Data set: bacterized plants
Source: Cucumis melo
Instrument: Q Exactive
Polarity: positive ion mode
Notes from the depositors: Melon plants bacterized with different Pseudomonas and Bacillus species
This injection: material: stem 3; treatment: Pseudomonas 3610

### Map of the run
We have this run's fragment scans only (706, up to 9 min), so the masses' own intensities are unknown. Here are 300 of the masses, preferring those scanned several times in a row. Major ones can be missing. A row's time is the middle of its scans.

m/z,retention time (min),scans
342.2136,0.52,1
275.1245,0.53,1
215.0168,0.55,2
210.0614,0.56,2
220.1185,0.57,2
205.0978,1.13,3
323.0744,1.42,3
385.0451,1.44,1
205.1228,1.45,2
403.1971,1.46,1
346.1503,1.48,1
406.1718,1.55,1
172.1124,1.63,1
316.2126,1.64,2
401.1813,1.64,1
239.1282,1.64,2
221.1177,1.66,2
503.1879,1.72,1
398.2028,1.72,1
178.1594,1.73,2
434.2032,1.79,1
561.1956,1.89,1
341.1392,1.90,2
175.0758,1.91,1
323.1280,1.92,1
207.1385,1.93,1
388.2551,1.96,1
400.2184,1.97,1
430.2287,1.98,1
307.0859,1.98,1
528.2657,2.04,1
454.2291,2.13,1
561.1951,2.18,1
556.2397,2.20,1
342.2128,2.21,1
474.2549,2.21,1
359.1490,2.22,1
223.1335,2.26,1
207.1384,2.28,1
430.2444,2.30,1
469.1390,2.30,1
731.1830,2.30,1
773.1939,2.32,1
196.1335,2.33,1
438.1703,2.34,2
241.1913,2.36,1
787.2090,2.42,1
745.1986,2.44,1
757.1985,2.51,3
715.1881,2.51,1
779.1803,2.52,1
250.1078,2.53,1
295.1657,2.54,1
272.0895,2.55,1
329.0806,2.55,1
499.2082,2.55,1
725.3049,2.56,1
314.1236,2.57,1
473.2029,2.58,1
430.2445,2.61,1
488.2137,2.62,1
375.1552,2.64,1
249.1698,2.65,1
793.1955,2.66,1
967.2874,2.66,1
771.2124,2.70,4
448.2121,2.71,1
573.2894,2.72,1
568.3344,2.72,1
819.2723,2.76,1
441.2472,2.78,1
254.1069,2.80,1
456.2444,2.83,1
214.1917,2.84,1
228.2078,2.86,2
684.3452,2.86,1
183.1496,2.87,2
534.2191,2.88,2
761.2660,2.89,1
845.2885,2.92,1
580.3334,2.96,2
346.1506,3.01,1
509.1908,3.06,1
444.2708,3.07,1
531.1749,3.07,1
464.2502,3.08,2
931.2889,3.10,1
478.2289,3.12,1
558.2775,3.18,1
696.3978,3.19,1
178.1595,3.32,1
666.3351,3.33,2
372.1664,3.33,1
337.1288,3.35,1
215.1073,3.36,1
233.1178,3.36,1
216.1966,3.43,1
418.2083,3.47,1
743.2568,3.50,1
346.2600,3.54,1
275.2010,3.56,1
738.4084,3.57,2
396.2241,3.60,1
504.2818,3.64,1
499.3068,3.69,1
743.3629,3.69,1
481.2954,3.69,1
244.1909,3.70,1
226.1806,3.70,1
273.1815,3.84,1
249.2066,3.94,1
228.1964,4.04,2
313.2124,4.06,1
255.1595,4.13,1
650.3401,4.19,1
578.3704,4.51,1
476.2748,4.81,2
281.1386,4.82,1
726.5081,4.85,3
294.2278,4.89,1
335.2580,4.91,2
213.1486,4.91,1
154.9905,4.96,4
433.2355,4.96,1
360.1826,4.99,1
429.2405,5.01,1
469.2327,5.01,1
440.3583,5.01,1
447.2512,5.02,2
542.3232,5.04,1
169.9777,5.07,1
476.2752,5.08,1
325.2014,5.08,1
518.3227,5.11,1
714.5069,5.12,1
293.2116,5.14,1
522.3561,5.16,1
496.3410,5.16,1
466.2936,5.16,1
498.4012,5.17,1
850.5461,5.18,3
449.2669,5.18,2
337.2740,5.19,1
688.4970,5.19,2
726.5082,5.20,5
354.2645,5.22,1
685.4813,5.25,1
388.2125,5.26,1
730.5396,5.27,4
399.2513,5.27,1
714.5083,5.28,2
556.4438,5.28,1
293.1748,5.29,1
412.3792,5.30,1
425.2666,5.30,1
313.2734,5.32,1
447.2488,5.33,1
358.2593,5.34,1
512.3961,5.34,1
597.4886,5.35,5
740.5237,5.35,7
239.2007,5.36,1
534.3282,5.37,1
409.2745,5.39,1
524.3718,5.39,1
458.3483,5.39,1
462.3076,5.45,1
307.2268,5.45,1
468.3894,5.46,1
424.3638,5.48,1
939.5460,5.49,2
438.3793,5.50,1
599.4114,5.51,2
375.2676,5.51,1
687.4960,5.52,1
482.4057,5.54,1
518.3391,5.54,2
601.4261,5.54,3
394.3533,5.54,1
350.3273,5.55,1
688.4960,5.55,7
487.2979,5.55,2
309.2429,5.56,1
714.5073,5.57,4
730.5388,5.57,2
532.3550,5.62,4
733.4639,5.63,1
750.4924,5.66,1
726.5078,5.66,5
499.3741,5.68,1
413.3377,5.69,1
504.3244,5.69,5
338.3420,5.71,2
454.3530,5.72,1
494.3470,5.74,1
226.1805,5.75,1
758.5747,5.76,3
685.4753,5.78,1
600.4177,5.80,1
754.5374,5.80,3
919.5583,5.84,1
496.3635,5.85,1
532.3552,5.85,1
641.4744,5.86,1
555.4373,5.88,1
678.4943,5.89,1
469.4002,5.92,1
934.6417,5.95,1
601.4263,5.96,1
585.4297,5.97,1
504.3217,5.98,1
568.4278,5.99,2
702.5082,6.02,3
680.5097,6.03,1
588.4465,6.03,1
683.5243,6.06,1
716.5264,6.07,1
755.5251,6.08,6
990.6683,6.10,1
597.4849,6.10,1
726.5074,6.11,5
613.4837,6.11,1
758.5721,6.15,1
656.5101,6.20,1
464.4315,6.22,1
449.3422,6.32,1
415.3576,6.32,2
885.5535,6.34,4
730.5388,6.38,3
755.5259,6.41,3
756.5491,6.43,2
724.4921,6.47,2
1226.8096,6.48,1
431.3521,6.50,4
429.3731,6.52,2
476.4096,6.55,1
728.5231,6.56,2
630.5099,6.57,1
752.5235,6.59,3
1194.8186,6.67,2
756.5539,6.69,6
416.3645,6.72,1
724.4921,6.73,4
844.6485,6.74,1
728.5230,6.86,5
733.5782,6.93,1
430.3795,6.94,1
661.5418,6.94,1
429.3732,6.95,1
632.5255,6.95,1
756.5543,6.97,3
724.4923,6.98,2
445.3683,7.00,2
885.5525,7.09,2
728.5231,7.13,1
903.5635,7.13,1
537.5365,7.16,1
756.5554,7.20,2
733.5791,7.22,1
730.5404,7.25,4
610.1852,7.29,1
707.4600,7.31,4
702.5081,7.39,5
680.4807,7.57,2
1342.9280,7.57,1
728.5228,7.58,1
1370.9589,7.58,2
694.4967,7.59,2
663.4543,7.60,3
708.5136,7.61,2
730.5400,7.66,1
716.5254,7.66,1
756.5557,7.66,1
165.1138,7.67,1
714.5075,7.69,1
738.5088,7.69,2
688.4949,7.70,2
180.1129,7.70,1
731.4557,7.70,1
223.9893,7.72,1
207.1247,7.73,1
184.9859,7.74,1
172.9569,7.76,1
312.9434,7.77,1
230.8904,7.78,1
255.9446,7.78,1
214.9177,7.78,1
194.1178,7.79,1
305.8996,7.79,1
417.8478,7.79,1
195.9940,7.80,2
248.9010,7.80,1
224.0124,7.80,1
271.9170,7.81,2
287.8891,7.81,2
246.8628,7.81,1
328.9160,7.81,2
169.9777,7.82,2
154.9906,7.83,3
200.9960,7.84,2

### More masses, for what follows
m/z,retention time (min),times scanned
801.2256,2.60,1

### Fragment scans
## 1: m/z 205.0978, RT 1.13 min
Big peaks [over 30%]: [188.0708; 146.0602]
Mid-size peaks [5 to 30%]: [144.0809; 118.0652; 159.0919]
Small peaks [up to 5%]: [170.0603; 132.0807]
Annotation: Neutral formula C11H12N2O2 ([M+H]+); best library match Tryptophan, SMILES C(N)(Cc1c[nH]c2ccccc12)C(=O)O. Ambiguous: O=C(O)CNCc1c[nH]c2ccccc12 fits too. Belongs to Organoheterocyclic compounds > Indoles and derivatives.

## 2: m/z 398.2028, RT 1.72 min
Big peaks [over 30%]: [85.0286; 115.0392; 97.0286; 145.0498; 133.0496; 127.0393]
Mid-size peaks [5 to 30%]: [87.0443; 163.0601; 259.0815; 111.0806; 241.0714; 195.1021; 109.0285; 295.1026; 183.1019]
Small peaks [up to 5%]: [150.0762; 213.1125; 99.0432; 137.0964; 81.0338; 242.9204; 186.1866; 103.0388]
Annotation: Tentatively C=C(C)CCOC1OC(COC2OCC(O)C(O)C2O)C(O)C(O)C1O or a related isomer (C16H28O10, [M+NH4]+). Confidence 0.52. Class: Fatty Acyls.
Chance of each structure for C16H28O10 [M+NH4]+: C=C(C)CCOC1OC(COC2OCC(O)C(O)C2O)C(O)C(O)C1O, p=8% | C=C(C)CCOC1OC(COC2OC(CO)C(O)C2O)C(O)C(O)C1O, p=5% | CCC=CCOC1OC(COC2OCC(O)C(O)C2O)C(O)C(O)C1O, p=5% | other, p=82%

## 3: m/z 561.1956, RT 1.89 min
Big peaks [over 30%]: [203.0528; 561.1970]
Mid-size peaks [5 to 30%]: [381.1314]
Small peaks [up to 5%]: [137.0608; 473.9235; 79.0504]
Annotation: Mass differences fit C6H12O6 to 381.1314. [M+Na]+ of C26H34O12; probably Tanegoside (Not validated), COc1cc(C2OCC(C(OC3OC(CO)C(O)C(O)C3O)c3ccc(O)c(OC)c3)C2CO)ccc1O or a near isomer. Confidence 0.86.
Chance of each structure for C26H34O12 [M+Na]+: Tanegoside (Not validated), COc1cc(C2OCC(C(OC3OC(CO)C(O)C(O)C3O)c3ccc(O)c(OC)c3)C2CO)ccc1O, p=18% | other, p=82%

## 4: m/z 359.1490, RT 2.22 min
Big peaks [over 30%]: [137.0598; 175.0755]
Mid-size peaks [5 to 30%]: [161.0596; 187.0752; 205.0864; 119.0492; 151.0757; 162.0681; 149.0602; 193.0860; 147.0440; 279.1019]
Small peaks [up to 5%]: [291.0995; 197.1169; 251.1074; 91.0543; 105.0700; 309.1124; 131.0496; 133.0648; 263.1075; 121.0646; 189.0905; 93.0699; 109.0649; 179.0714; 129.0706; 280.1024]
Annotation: [M+H-H2O]+ of C20H24O7; best candidate, uncertain: COc1cc(C(O)C(CO)Oc2ccc(C=CCO)cc2OC)ccc1O. Confidence 0.59.
Chance of each structure for C20H24O7 [M+H-H2O]+: COc1cc(C(O)C(CO)Oc2ccc(C=CCO)cc2OC)ccc1O, p=59% | other, p=41%

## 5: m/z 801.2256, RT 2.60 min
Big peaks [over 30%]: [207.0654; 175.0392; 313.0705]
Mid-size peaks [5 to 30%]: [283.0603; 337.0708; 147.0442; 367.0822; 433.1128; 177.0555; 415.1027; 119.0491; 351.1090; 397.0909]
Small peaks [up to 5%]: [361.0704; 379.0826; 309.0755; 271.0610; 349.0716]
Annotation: Tentatively 6'''-O-Sinapoylsaponarin, COc1cc(C=CC(=O)OCC2OC(Oc3cc4oc(-c5ccc(O)cc5)cc(=O)c4c(O)c3C3OC(CO)C(O)C(O)C3O)C(O)C(O)C2O)cc(OC)c1O or a related isomer (C38H40O19, [M+H]+). Confidence 0.52. Class: Flavonoids.
Chance of each structure for C38H40O19 [M+H]+: 6'''-O-Sinapoylsaponarin, COc1cc(C=CC(=O)OCC2OC(Oc3cc4oc(-c5ccc(O)cc5)cc(=O)c4c(O)c3C3OC(CO)C(O)C(O)C3O)C(O)C(O)C2O)cc(OC)c1O, p=15% | 2''-O-(6-sinapoylglucosyl)isovitexin, COc1cc(C=CC(=O)OCC2OC(OC3C(c4c(O)cc5oc(-c6ccc(O)cc6)cc(=O)c5c4O)OC(CO)C(O)C3O)C(O)C(O)C2O)cc(OC)c1O, p=9% | other, p=76%

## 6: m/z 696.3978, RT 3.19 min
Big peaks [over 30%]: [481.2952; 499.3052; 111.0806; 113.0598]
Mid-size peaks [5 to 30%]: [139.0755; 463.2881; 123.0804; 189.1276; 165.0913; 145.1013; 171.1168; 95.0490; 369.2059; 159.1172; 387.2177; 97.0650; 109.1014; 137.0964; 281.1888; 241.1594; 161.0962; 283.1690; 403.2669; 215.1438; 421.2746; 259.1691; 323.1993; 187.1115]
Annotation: Level 3: C36H54O12 | [M+NH4]+ | arvenin III or isomer | CC(C)(O)C=CC(=O)C(C)(O)C1C(O)CC2(C)C3CC=C4C(CC(OC5OC(CO)C(O)C(O)C5O)C(=O)C4(C)C)C3(C)C(=O)CC12C. Class: Lipids and lipid-like molecules > Steroids and steroid derivatives.

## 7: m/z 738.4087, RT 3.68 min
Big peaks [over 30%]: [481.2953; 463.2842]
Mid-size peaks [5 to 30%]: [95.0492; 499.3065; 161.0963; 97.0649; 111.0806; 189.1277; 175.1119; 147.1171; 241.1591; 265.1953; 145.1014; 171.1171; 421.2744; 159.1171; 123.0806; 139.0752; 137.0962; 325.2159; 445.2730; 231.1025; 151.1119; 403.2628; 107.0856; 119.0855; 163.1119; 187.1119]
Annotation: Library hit: Cucurbitacin B 2-O-beta-D-glucoside; C38H56O13; [M+NH4]+; CC(=O)OC(C)(C)C=CC(=O)C(C)(O)C1C(O)CC2(C)C3CC=C4C(CC(OC5OC(CO)C(O)C(O)C5O)C(=O)C4(C)C)C3(C)C(=O)CC12C. No standard was run, so an isomer is possible. Compound class: Lipids and lipid-like molecules > Steroids and steroid derivatives.

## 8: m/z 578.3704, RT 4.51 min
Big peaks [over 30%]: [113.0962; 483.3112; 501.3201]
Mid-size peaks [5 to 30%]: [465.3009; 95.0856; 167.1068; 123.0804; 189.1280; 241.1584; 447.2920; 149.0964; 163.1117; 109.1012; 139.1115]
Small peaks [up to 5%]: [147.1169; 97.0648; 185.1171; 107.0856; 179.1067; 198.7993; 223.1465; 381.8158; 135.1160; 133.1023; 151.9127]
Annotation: Tentative: Dihydrocucurbitacin b (C32H48O8, [M+NH4]+), C1(C)(C)C(=O)C(O)CC2C1=CCC1C2(C)C(=O)CC2(C)C(C(C)(O)C(=O)CCC(C)(C)OC(C)=O)C(O)CC12C, or a close isomer.

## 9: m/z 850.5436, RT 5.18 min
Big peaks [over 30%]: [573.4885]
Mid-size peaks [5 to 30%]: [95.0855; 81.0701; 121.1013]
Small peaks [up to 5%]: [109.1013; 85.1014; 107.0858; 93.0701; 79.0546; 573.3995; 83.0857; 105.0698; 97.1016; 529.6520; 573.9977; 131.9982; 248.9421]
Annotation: Lipid: PI 34:3 (C43H77O13P, [M+NH4]+). Sum composition; the individual chains are not resolved.

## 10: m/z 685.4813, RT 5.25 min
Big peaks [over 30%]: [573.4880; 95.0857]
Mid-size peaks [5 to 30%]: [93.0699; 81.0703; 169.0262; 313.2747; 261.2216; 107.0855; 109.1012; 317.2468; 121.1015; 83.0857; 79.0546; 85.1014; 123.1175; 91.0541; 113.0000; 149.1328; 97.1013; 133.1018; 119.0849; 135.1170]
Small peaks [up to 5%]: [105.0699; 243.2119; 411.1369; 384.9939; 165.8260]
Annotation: Tentatively CCC=CCC=CCC=CCCCCCCCC(=O)OC(COC(=O)CCCCCCCCCCCCCCC)COP(=O)(O)OC or a related isomer (C38H69O8P, [M+H]+). Confidence 0.56. Class: Glycerophospholipids.

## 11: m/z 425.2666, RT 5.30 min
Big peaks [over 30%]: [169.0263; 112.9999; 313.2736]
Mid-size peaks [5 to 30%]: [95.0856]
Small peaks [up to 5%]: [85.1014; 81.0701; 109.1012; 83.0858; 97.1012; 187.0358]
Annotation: Tentatively CCCCCCCCCCCCCCCC(=O)OCC(O)COP(=O)(O)OC or a related isomer (C20H41O7P, [M+H]+). Confidence 0.62. Class: Glycerophospholipids.

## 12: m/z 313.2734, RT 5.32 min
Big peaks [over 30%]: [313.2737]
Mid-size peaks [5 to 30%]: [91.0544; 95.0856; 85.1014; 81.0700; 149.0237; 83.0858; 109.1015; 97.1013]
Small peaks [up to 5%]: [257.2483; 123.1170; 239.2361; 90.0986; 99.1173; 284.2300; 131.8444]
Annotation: Likely the lipid MG 16:0 (C19H38O4, [M+H-H2O]+). Confidence 0.75.

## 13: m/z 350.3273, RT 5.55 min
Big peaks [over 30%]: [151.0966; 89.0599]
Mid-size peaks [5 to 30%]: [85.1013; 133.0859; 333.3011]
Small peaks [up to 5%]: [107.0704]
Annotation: Tentatively 2-[2-(2-tridecoxyethoxy)ethoxy]ethanol, CCCCCCCCCCCCCOCCOCCOCCO or a related isomer (C19H40O4, [M+NH4]+). Confidence 0.57.

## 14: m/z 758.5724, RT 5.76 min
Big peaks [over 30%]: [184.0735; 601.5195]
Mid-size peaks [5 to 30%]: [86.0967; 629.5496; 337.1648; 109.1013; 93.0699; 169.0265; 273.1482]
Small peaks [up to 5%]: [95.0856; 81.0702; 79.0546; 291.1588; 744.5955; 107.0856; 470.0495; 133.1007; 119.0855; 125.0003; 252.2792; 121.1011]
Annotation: Lipid: PC 34:2 (C42H80NO8P, [M+H]+). Only the total of carbons and double bonds is known.

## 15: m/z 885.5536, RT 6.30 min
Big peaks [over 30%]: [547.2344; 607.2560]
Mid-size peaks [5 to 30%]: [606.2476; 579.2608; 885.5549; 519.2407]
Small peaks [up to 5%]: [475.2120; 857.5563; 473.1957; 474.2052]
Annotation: Tentatively Pheophytin-b, C=Cc1c(C)c2cc3nc(c4c5[nH]c(cc6nc(cc1[nH]2)C(C=O)=C6CC)c(C)c5C(=O)C4C(=O)OC)C(CCC(=O)OCC=C(C)CCCC(C)CCCC(C)CCCC(C)C)C3C or a related isomer (C55H72N4O6, [M+H]+). Confidence 0.67. Class: Tetrapyrroles and derivatives.

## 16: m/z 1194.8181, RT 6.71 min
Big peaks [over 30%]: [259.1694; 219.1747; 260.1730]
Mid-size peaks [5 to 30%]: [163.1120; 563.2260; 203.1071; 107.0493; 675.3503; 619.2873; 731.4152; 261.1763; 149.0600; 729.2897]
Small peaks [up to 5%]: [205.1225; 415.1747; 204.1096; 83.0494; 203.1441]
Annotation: [M+NH4]+ of C73H108O12, probably Antioxidant 1010, CC(C)(C)c1cc(CCC(=O)OCC(COC(=O)CCc2cc(C(C)(C)C)c(O)c(C(C)(C)C)c2)(COC(=O)CCc2cc(C(C)(C)C)c(O)c(C(C)(C)C)c2)COC(=O)CCc2cc(C(C)(C)C)c(O)c(C(C)(C)C)c2)cc(C(C)(C)C)c1O. Confidence 0.88.
Chance of each structure for C73H108O12 [M+NH4]+: Antioxidant 1010, CC(C)(C)c1cc(CCC(=O)OCC(COC(=O)CCc2cc(C(C)(C)C)c(O)c(C(C)(C)C)c2)(COC(=O)CCc2cc(C(C)(C)C)c(O)c(C(C)(C)C)c2)COC(=O)CCc2cc(C(C)(C)C)c(O)c(C(C)(C)C)c2)cc(C(C)(C)C)c1O, p=88% | other, p=12%

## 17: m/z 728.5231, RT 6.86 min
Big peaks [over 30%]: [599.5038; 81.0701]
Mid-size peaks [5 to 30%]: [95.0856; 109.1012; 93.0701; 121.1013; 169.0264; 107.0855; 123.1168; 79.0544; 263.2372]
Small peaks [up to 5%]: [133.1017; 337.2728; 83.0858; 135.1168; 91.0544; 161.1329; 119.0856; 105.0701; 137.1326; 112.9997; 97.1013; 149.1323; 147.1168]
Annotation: [M+NH4]+ of C40H71O8P; probably CCCCCC=CCC=CCCCCCCCC(=O)OCC(COP(=O)(O)OC)OC(=O)CCCCCCCC=CCC=CCCCCC or a near isomer. Confidence 0.74.

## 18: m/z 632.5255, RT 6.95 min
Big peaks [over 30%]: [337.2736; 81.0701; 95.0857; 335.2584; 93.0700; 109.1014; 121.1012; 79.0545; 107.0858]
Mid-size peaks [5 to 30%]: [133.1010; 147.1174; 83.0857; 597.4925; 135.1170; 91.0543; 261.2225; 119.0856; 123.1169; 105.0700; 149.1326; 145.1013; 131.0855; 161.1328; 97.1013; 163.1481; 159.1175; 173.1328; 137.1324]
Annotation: [M+NH4]+ of DG 18:2_18:3, C39H66O5 (rule-based lipid annotation).

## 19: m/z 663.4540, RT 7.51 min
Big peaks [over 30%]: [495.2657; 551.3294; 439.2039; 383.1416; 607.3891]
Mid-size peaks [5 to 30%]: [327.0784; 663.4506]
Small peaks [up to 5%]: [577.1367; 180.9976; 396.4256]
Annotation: Level 2: Tris(2,4-di-tert-butylphenyl)phosphate | C42H63O4P | [M+H]+ | CC(C)(C)c1ccc(OP(=O)(Oc2ccc(C(C)(C)C)cc2C(C)(C)C)Oc2ccc(C(C)(C)C)cc2C(C)(C)C)c(C(C)(C)C)c1

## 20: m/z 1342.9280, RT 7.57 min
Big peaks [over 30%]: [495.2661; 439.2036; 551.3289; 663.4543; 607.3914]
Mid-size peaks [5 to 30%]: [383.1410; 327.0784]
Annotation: Appears at about the same time as scan 19, and the two masses fit one molecule, C42H63O4P, as [M+H]+ there and [2M+NH4]+ here. [2M+NH4]+ of C42H63O4P; best candidate, uncertain: Tris(2,4-di-tert-butylphenyl)phosphate, CC(C)(C)c1ccc(OP(=O)(Oc2ccc(C(C)(C)C)cc2C(C)(C)C)Oc2ccc(C(C)(C)C)cc2C(C)(C)C)c(C(C)(C)C)c1. Another ion of the same compound would help confirm this. Confidence 0.63.

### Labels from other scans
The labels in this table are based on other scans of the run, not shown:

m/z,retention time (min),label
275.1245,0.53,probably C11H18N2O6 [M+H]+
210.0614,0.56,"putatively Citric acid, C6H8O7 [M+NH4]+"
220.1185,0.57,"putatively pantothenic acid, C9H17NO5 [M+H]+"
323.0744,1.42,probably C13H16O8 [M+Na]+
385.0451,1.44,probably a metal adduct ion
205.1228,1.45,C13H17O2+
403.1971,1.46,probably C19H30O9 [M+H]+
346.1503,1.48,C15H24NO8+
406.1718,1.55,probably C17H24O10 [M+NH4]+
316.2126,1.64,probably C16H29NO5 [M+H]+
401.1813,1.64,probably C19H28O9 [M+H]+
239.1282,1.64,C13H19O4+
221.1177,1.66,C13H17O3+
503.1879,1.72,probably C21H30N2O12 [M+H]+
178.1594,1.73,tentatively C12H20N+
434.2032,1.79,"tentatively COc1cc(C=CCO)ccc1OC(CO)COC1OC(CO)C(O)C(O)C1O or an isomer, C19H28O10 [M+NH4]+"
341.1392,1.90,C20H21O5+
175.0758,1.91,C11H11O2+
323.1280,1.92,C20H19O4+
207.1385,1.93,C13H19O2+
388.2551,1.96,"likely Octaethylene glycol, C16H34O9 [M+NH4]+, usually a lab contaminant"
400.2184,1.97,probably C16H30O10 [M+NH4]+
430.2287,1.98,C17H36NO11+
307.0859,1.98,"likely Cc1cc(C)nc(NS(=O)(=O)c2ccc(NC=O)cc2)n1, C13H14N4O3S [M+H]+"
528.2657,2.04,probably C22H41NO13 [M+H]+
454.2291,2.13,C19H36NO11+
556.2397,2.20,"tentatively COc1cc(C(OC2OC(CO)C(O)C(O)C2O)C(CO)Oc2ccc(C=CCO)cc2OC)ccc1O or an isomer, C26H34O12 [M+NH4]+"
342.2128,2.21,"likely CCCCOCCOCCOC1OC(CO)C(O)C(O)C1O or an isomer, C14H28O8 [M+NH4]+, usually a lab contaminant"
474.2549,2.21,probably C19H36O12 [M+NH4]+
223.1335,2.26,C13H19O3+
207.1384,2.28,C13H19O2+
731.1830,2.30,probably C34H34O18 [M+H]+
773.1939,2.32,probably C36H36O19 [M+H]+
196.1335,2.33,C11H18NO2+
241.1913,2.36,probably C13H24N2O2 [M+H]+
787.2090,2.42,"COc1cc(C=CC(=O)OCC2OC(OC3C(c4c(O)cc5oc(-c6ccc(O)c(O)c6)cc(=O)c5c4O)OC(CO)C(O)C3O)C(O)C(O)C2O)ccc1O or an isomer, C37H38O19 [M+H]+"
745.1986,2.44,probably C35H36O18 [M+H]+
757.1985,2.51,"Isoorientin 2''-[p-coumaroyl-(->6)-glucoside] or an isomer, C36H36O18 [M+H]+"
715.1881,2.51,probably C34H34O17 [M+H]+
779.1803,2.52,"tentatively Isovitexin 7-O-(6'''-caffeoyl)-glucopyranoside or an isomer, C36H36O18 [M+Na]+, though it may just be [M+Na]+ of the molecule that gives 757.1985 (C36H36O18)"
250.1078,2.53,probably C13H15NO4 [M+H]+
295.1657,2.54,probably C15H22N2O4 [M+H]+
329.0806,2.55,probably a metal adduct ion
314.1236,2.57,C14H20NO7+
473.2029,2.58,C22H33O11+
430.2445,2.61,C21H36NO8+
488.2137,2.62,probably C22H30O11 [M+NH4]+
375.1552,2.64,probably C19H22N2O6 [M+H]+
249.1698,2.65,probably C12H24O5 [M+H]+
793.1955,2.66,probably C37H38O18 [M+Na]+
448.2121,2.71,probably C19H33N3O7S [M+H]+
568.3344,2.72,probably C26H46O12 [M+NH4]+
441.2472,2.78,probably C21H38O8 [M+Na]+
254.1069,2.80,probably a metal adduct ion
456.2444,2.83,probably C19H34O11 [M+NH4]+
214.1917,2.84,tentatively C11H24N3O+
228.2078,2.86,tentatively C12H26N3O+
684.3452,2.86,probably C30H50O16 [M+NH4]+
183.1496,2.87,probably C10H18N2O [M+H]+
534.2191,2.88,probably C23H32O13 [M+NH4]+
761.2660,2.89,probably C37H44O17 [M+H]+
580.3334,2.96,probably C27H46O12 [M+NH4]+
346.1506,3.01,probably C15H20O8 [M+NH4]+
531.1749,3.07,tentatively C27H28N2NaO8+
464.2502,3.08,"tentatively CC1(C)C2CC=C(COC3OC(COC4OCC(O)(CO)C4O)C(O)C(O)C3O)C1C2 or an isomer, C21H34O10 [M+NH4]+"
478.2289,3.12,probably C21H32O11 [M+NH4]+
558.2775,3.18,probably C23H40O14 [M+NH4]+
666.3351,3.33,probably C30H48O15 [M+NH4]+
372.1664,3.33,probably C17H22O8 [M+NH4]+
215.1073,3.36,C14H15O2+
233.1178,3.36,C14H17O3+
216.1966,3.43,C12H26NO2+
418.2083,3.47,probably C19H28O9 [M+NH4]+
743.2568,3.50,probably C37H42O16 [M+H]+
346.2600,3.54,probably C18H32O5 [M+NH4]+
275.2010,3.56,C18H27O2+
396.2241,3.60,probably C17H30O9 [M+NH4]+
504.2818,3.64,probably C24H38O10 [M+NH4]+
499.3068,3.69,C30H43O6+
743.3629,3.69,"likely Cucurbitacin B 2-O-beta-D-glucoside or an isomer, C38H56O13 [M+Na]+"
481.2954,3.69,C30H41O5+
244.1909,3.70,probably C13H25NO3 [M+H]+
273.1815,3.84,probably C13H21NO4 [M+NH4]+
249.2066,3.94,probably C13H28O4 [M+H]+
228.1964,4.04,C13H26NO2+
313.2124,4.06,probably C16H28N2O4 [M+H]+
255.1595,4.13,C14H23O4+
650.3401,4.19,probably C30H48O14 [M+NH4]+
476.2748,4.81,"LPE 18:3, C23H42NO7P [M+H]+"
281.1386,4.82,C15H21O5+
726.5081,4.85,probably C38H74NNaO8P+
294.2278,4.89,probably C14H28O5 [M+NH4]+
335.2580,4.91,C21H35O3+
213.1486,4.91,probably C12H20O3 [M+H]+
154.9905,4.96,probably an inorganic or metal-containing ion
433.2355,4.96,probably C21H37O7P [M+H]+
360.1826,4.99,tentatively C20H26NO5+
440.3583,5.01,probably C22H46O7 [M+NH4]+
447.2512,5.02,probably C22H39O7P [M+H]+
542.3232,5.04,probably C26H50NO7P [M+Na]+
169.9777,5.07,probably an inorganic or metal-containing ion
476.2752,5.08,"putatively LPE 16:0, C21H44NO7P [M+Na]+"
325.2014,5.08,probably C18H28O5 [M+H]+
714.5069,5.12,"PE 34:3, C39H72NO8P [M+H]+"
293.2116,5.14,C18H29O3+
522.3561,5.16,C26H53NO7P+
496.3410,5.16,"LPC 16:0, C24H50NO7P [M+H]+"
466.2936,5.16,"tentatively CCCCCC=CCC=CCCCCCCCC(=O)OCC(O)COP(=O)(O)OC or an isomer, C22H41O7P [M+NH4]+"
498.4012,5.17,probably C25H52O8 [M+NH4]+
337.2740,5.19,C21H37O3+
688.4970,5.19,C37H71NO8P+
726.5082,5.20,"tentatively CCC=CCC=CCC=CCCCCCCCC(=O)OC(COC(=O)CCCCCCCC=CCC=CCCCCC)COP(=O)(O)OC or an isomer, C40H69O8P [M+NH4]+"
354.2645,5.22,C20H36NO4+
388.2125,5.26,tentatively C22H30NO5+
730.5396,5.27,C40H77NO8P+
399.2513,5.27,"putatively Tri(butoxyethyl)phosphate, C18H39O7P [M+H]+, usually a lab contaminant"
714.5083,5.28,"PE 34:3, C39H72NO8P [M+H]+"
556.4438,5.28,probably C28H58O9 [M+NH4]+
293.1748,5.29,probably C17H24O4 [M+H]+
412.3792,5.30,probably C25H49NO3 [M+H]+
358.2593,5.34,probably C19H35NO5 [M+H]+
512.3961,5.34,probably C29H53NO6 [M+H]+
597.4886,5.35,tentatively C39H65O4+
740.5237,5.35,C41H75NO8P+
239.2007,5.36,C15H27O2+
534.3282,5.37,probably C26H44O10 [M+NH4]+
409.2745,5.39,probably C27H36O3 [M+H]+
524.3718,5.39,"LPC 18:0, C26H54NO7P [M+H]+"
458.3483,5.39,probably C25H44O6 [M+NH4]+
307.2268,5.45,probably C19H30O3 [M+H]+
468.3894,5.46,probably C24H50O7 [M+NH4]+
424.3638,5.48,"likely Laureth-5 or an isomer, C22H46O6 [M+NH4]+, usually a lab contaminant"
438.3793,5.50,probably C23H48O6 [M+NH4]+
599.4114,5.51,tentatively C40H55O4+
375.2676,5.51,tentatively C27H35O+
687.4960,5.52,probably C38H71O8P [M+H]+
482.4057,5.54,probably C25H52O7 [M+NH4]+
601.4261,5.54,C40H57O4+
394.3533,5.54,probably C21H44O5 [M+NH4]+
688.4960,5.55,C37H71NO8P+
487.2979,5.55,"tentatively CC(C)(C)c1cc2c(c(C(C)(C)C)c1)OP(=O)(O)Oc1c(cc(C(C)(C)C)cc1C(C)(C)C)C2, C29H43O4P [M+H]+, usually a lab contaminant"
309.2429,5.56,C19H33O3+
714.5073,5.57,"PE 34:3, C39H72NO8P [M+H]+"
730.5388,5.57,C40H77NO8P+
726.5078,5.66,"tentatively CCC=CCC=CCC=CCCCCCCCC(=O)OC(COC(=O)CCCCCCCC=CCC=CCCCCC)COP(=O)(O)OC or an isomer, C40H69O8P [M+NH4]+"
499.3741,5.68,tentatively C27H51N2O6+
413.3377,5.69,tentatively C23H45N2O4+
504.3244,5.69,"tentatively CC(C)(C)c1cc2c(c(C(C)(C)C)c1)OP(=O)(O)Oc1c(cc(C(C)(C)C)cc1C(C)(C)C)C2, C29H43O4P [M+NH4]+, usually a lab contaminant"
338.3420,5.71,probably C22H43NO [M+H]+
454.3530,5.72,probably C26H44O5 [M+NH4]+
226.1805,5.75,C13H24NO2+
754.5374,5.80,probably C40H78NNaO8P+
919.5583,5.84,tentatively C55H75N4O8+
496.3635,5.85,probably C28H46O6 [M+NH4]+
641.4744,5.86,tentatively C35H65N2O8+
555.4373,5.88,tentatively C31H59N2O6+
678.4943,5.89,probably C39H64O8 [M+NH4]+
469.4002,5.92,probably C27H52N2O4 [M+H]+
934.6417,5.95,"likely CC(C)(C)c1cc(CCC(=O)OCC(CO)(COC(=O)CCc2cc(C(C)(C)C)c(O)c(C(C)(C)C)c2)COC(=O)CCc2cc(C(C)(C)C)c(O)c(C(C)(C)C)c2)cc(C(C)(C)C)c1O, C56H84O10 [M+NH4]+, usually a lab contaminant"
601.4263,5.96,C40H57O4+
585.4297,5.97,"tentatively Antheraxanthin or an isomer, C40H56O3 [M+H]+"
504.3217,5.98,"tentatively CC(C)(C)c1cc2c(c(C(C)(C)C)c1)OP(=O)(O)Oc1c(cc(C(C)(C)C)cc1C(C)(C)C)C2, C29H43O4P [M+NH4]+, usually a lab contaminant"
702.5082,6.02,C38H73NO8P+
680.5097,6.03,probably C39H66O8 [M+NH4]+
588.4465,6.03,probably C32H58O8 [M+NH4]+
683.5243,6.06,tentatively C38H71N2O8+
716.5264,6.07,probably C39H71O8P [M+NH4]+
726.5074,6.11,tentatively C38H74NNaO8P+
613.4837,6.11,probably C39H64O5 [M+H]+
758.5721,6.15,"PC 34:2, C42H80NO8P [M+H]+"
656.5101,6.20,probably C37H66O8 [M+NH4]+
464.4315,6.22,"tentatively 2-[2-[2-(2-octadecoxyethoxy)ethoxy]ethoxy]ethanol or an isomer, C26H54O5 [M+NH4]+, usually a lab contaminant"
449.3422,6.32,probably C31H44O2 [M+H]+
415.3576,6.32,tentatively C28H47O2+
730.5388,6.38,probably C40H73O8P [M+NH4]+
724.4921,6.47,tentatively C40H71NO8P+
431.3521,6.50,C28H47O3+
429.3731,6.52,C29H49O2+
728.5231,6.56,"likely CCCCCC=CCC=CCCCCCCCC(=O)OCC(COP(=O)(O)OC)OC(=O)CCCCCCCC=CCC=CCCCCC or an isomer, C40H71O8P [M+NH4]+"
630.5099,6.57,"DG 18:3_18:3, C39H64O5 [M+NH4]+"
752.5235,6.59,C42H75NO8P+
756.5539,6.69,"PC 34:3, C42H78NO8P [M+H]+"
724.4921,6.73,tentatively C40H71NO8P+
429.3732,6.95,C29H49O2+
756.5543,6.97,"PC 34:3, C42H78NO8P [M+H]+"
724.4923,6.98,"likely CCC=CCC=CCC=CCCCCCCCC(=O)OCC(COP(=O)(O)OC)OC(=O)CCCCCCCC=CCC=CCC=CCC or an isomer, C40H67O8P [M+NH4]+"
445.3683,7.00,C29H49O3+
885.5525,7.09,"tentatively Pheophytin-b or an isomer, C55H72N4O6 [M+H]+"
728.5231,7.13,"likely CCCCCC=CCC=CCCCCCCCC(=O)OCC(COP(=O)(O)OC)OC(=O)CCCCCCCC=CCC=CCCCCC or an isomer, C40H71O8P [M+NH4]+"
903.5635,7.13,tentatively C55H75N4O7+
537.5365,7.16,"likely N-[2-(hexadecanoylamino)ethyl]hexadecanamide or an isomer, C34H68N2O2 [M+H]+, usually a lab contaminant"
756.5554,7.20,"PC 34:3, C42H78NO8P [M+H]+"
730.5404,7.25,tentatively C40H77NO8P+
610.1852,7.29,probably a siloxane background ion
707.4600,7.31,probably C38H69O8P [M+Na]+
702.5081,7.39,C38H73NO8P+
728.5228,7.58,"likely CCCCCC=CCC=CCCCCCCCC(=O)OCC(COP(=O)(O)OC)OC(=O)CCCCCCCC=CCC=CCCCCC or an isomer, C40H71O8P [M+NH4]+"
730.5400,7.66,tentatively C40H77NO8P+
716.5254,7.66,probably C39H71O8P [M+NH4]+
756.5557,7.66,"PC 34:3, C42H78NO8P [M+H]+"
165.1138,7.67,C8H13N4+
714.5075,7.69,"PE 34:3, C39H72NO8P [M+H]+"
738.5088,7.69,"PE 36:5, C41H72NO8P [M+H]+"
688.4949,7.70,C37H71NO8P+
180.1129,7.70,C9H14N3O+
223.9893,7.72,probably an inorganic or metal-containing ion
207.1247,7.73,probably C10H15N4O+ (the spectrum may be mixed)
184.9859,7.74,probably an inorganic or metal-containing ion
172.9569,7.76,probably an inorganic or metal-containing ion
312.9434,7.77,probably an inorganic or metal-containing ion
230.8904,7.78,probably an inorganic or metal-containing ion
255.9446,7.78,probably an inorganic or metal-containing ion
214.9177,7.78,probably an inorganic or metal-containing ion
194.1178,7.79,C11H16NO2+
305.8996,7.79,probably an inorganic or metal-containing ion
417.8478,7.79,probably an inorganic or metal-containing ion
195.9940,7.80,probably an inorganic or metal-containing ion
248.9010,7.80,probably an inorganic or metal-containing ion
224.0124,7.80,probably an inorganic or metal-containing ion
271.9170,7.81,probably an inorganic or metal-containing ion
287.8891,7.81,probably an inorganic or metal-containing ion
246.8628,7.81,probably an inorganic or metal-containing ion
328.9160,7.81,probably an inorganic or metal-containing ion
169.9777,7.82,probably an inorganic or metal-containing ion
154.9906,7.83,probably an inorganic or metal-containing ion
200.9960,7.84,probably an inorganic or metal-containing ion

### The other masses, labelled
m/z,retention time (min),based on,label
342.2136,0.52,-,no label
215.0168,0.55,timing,probably [M+Na]+ of the molecule that gives 210.0614 (putatively Citric acid)
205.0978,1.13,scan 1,"putatively Tryptophan or an isomer, C11H12N2O2 [M+H]+"
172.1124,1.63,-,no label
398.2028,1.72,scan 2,"tentatively C=C(C)CCOC1OC(COC2OCC(O)C(O)C2O)C(O)C(O)C1O or an isomer, C16H28O10 [M+NH4]+"
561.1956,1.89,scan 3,"likely Tanegoside (Not validated) or an isomer, C26H34O12 [M+Na]+"
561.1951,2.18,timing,probably [M+Na]+ of the molecule that gives 556.2397 (C26H34O12)
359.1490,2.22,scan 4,"tentatively COc1cc(C(O)C(CO)Oc2ccc(C=CCO)cc2OC)ccc1O, C20H24O7 [M+H-H2O]+"
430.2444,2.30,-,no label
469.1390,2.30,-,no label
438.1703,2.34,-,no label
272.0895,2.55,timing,probably [M+Na]+ of the molecule that gives 250.1078 (C13H15NO4)
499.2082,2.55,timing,probably [2M+H]+ of the molecule that gives 250.1078 (C13H15NO4)
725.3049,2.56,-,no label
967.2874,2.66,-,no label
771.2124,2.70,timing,probably [M+H]+ of the molecule that gives 793.1955 (C37H38O18)
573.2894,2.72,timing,probably [M+Na]+ of the molecule that gives 568.3344 (C26H46O12)
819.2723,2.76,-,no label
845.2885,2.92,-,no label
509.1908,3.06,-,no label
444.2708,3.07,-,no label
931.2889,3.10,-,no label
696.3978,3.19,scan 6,"tentatively arvenin III or an isomer, C36H54O12 [M+NH4]+"
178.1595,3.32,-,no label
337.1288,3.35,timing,probably [M+H-H2O]+ of the molecule that gives 372.1664 (C17H22O8)
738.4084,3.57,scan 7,"putatively Cucurbitacin B 2-O-beta-D-glucoside or an isomer, C38H56O13 [M+NH4]+"
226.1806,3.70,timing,probably [M+H-H2O]+ of the molecule that gives 244.1909 (C13H25NO3)
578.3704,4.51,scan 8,"tentatively Dihydrocucurbitacin b or an isomer, C32H48O8 [M+NH4]+"
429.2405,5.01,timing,probably [M+H-H2O]+ of the molecule that gives 447.2512 (C22H39O7P)
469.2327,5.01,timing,probably [M+Na]+ of the molecule that gives 447.2512 (C22H39O7P)
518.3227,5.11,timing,probably [M+Na]+ of the molecule that gives 496.3410 (LPC 16:0)
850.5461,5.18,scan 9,"PI 34:3, C43H77O13P [M+NH4]+"
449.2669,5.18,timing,probably [M+H]+ of the molecule that gives 466.2936 (tentatively CCCCCC=CCC=CCCCCCCCC(=O)OCC(O)COP(=O)(O)OC or an isomer)
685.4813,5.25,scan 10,"tentatively CCC=CCC=CCC=CCCCCCCCC(=O)OC(COC(=O)CCCCCCCCCCCCCCC)COP(=O)(O)OC or an isomer, C38H69O8P [M+H]+"
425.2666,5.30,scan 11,"tentatively CCCCCCCCCCCCCCCC(=O)OCC(O)COP(=O)(O)OC or an isomer, C20H41O7P [M+H]+"
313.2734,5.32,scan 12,"likely MG 16:0, C19H38O4 [M+H-H2O]+"
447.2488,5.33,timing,probably [M+Na]+ of the molecule that gives 425.2666 (tentatively CCCCCCCCCCCCCCCC(=O)OCC(O)COP(=O)(O)OC or an isomer)
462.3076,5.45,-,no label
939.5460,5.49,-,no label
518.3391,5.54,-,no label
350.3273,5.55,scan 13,"tentatively 2-[2-(2-tridecoxyethoxy)ethoxy]ethanol or an isomer, C19H40O4 [M+NH4]+, usually a lab contaminant"
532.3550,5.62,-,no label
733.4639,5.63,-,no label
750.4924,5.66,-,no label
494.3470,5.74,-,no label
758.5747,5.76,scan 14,"PC 34:2, C42H80NO8P [M+H]+"
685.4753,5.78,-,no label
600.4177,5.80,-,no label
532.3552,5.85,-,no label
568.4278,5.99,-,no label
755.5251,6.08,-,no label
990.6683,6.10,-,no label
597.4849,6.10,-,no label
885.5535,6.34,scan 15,"tentatively Pheophytin-b or an isomer, C55H72N4O6 [M+H]+"
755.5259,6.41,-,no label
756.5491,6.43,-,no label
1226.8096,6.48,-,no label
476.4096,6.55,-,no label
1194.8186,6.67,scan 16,"likely Antioxidant 1010, C73H108O12 [M+NH4]+, usually a lab contaminant"
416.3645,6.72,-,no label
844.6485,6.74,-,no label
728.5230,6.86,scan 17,"likely CCCCCC=CCC=CCCCCCCCC(=O)OCC(COP(=O)(O)OC)OC(=O)CCCCCCCC=CCC=CCCCCC or an isomer, C40H71O8P [M+NH4]+"
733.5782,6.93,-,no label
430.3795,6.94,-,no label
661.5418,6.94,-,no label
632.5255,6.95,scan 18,"DG 18:2_18:3, C39H66O5 [M+NH4]+"
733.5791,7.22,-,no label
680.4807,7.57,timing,"probably [M+NH4]+ of the molecule that gives 663.4543 (putatively Tris(2,4-di-tert-butylphenyl)phosphate), usually a lab contaminant"
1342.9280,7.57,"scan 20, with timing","probably [2M+NH4]+ of the molecule that gives 663.4543 (putatively Tris(2,4-di-tert-butylphenyl)phosphate), usually a lab contaminant"
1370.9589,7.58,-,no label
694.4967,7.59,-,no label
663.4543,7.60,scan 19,"putatively Tris(2,4-di-tert-butylphenyl)phosphate, C42H63O4P [M+H]+, usually a lab contaminant"
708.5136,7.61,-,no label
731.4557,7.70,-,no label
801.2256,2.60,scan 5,"tentatively 6'''-O-Sinapoylsaponarin or an isomer, C38H40O19 [M+H]+"

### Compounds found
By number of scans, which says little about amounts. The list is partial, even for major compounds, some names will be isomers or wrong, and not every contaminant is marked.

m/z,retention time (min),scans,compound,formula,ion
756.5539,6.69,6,PC 34:3,C42H78NO8P,[M+H]+
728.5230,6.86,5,likely CCCCCC=CCC=CCCCCCCCC(=O)OCC(COP(=O)(O)OC)OC(=O)CCCCCCCC=CCC=CCCCCC or an isomer,C40H71O8P,[M+NH4]+
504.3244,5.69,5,"tentatively CC(C)(C)c1cc2c(c(C(C)(C)C)c1)OP(=O)(O)Oc1c(cc(C(C)(C)C)cc1C(C)(C)C)C2, usually a lab contaminant",C29H43O4P,[M+NH4]+
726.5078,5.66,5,tentatively CCC=CCC=CCC=CCCCCCCCC(=O)OC(COC(=O)CCCCCCCC=CCC=CCCCCC)COP(=O)(O)OC or an isomer,C40H69O8P,[M+NH4]+
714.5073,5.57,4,PE 34:3,C39H72NO8P,[M+H]+
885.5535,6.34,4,tentatively Pheophytin-b or an isomer,C55H72N4O6,[M+H]+
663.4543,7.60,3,"putatively Tris(2,4-di-tert-butylphenyl)phosphate, usually a lab contaminant",C42H63O4P,[M+H]+
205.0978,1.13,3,putatively Tryptophan or an isomer,C11H12N2O2,[M+H]+
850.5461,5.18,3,PI 34:3,C43H77O13P,[M+NH4]+
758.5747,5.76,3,PC 34:2,C42H80NO8P,[M+H]+
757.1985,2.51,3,Isoorientin 2''-[p-coumaroyl-(->6)-glucoside] or an isomer,C36H36O18,[M+H]+
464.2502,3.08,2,tentatively CC1(C)C2CC=C(COC3OC(COC4OCC(O)(CO)C4O)C(O)C(O)C3O)C1C2 or an isomer,C21H34O10,[M+NH4]+
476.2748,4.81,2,LPE 18:3,C23H42NO7P,[M+H]+
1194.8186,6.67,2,"likely Antioxidant 1010, usually a lab contaminant",C73H108O12,[M+NH4]+
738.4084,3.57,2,putatively Cucurbitacin B 2-O-beta-D-glucoside or an isomer,C38H56O13,[M+NH4]+
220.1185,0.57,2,putatively pantothenic acid,C9H17NO5,[M+H]+
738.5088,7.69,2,PE 36:5,C41H72NO8P,[M+H]+
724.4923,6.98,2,likely CCC=CCC=CCC=CCCCCCCCC(=O)OCC(COP(=O)(O)OC)OC(=O)CCCCCCCC=CCC=CCC=CCC or an isomer,C40H67O8P,[M+NH4]+
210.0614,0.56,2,putatively Citric acid,C6H8O7,[M+NH4]+
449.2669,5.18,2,tentatively CCCCCC=CCC=CCCCCCCCC(=O)OCC(O)COP(=O)(O)OC or an isomer,C22H41O7P,probably [M+H]+
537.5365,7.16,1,"likely N-[2-(hexadecanoylamino)ethyl]hexadecanamide or an isomer, usually a lab contaminant",C34H68N2O2,[M+H]+
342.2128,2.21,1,"likely CCCCOCCOCCOC1OC(CO)C(O)C(O)C1O or an isomer, usually a lab contaminant",C14H28O8,[M+NH4]+
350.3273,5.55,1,"tentatively 2-[2-(2-tridecoxyethoxy)ethoxy]ethanol or an isomer, usually a lab contaminant",C19H40O4,[M+NH4]+
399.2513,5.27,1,"putatively Tri(butoxyethyl)phosphate, usually a lab contaminant",C18H39O7P,[M+H]+
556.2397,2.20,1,tentatively COc1cc(C(OC2OC(CO)C(O)C(O)C2O)C(CO)Oc2ccc(C=CCO)cc2OC)ccc1O or an isomer,C26H34O12,[M+NH4]+
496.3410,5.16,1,LPC 16:0,C24H50NO7P,[M+H]+
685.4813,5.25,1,tentatively CCC=CCC=CCC=CCCCCCCCC(=O)OC(COC(=O)CCCCCCCCCCCCCCC)COP(=O)(O)OC or an isomer,C38H69O8P,[M+H]+
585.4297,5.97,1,tentatively Antheraxanthin or an isomer,C40H56O3,[M+H]+
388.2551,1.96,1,"likely Octaethylene glycol, usually a lab contaminant",C16H34O9,[M+NH4]+
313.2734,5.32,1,likely MG 16:0,C19H38O4,[M+H-H2O]+
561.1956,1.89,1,likely Tanegoside (Not validated) or an isomer,C26H34O12,[M+Na]+
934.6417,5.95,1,"likely CC(C)(C)c1cc(CCC(=O)OCC(CO)(COC(=O)CCc2cc(C(C)(C)C)c(O)c(C(C)(C)C)c2)COC(=O)CCc2cc(C(C)(C)C)c(O)c(C(C)(C)C)c2)cc(C(C)(C)C)c1O, usually a lab contaminant",C56H84O10,[M+NH4]+
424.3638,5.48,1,"likely Laureth-5 or an isomer, usually a lab contaminant",C22H46O6,[M+NH4]+
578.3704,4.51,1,tentatively Dihydrocucurbitacin b or an isomer,C32H48O8,[M+NH4]+
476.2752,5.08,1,putatively LPE 16:0,C21H44NO7P,[M+Na]+
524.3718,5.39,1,LPC 18:0,C26H54NO7P,[M+H]+
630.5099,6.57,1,DG 18:3_18:3,C39H64O5,[M+NH4]+
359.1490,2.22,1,tentatively COc1cc(C(O)C(CO)Oc2ccc(C=CCO)cc2OC)ccc1O,C20H24O7,[M+H-H2O]+
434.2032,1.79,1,tentatively COc1cc(C=CCO)ccc1OC(CO)COC1OC(CO)C(O)C(O)C1O or an isomer,C19H28O10,[M+NH4]+
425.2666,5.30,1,tentatively CCCCCCCCCCCCCCCC(=O)OCC(O)COP(=O)(O)OC or an isomer,C20H41O7P,[M+H]+
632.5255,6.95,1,DG 18:2_18:3,C39H66O5,[M+NH4]+
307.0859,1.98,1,likely Cc1cc(C)nc(NS(=O)(=O)c2ccc(NC=O)cc2)n1,C13H14N4O3S,[M+H]+
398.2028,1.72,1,tentatively C=C(C)CCOC1OC(COC2OCC(O)C(O)C2O)C(O)C(O)C1O or an isomer,C16H28O10,[M+NH4]+
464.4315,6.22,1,"tentatively 2-[2-[2-(2-octadecoxyethoxy)ethoxy]ethoxy]ethanol or an isomer, usually a lab contaminant",C26H54O5,[M+NH4]+
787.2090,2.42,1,COc1cc(C=CC(=O)OCC2OC(OC3C(c4c(O)cc5oc(-c6ccc(O)c(O)c6)cc(=O)c5c4O)OC(CO)C(O)C3O)C(O)C(O)C2O)ccc1O or an isomer,C37H38O19,[M+H]+
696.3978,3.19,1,tentatively arvenin III or an isomer,C36H54O12,[M+NH4]+
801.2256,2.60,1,tentatively 6'''-O-Sinapoylsaponarin or an isomer,C38H40O19,[M+H]+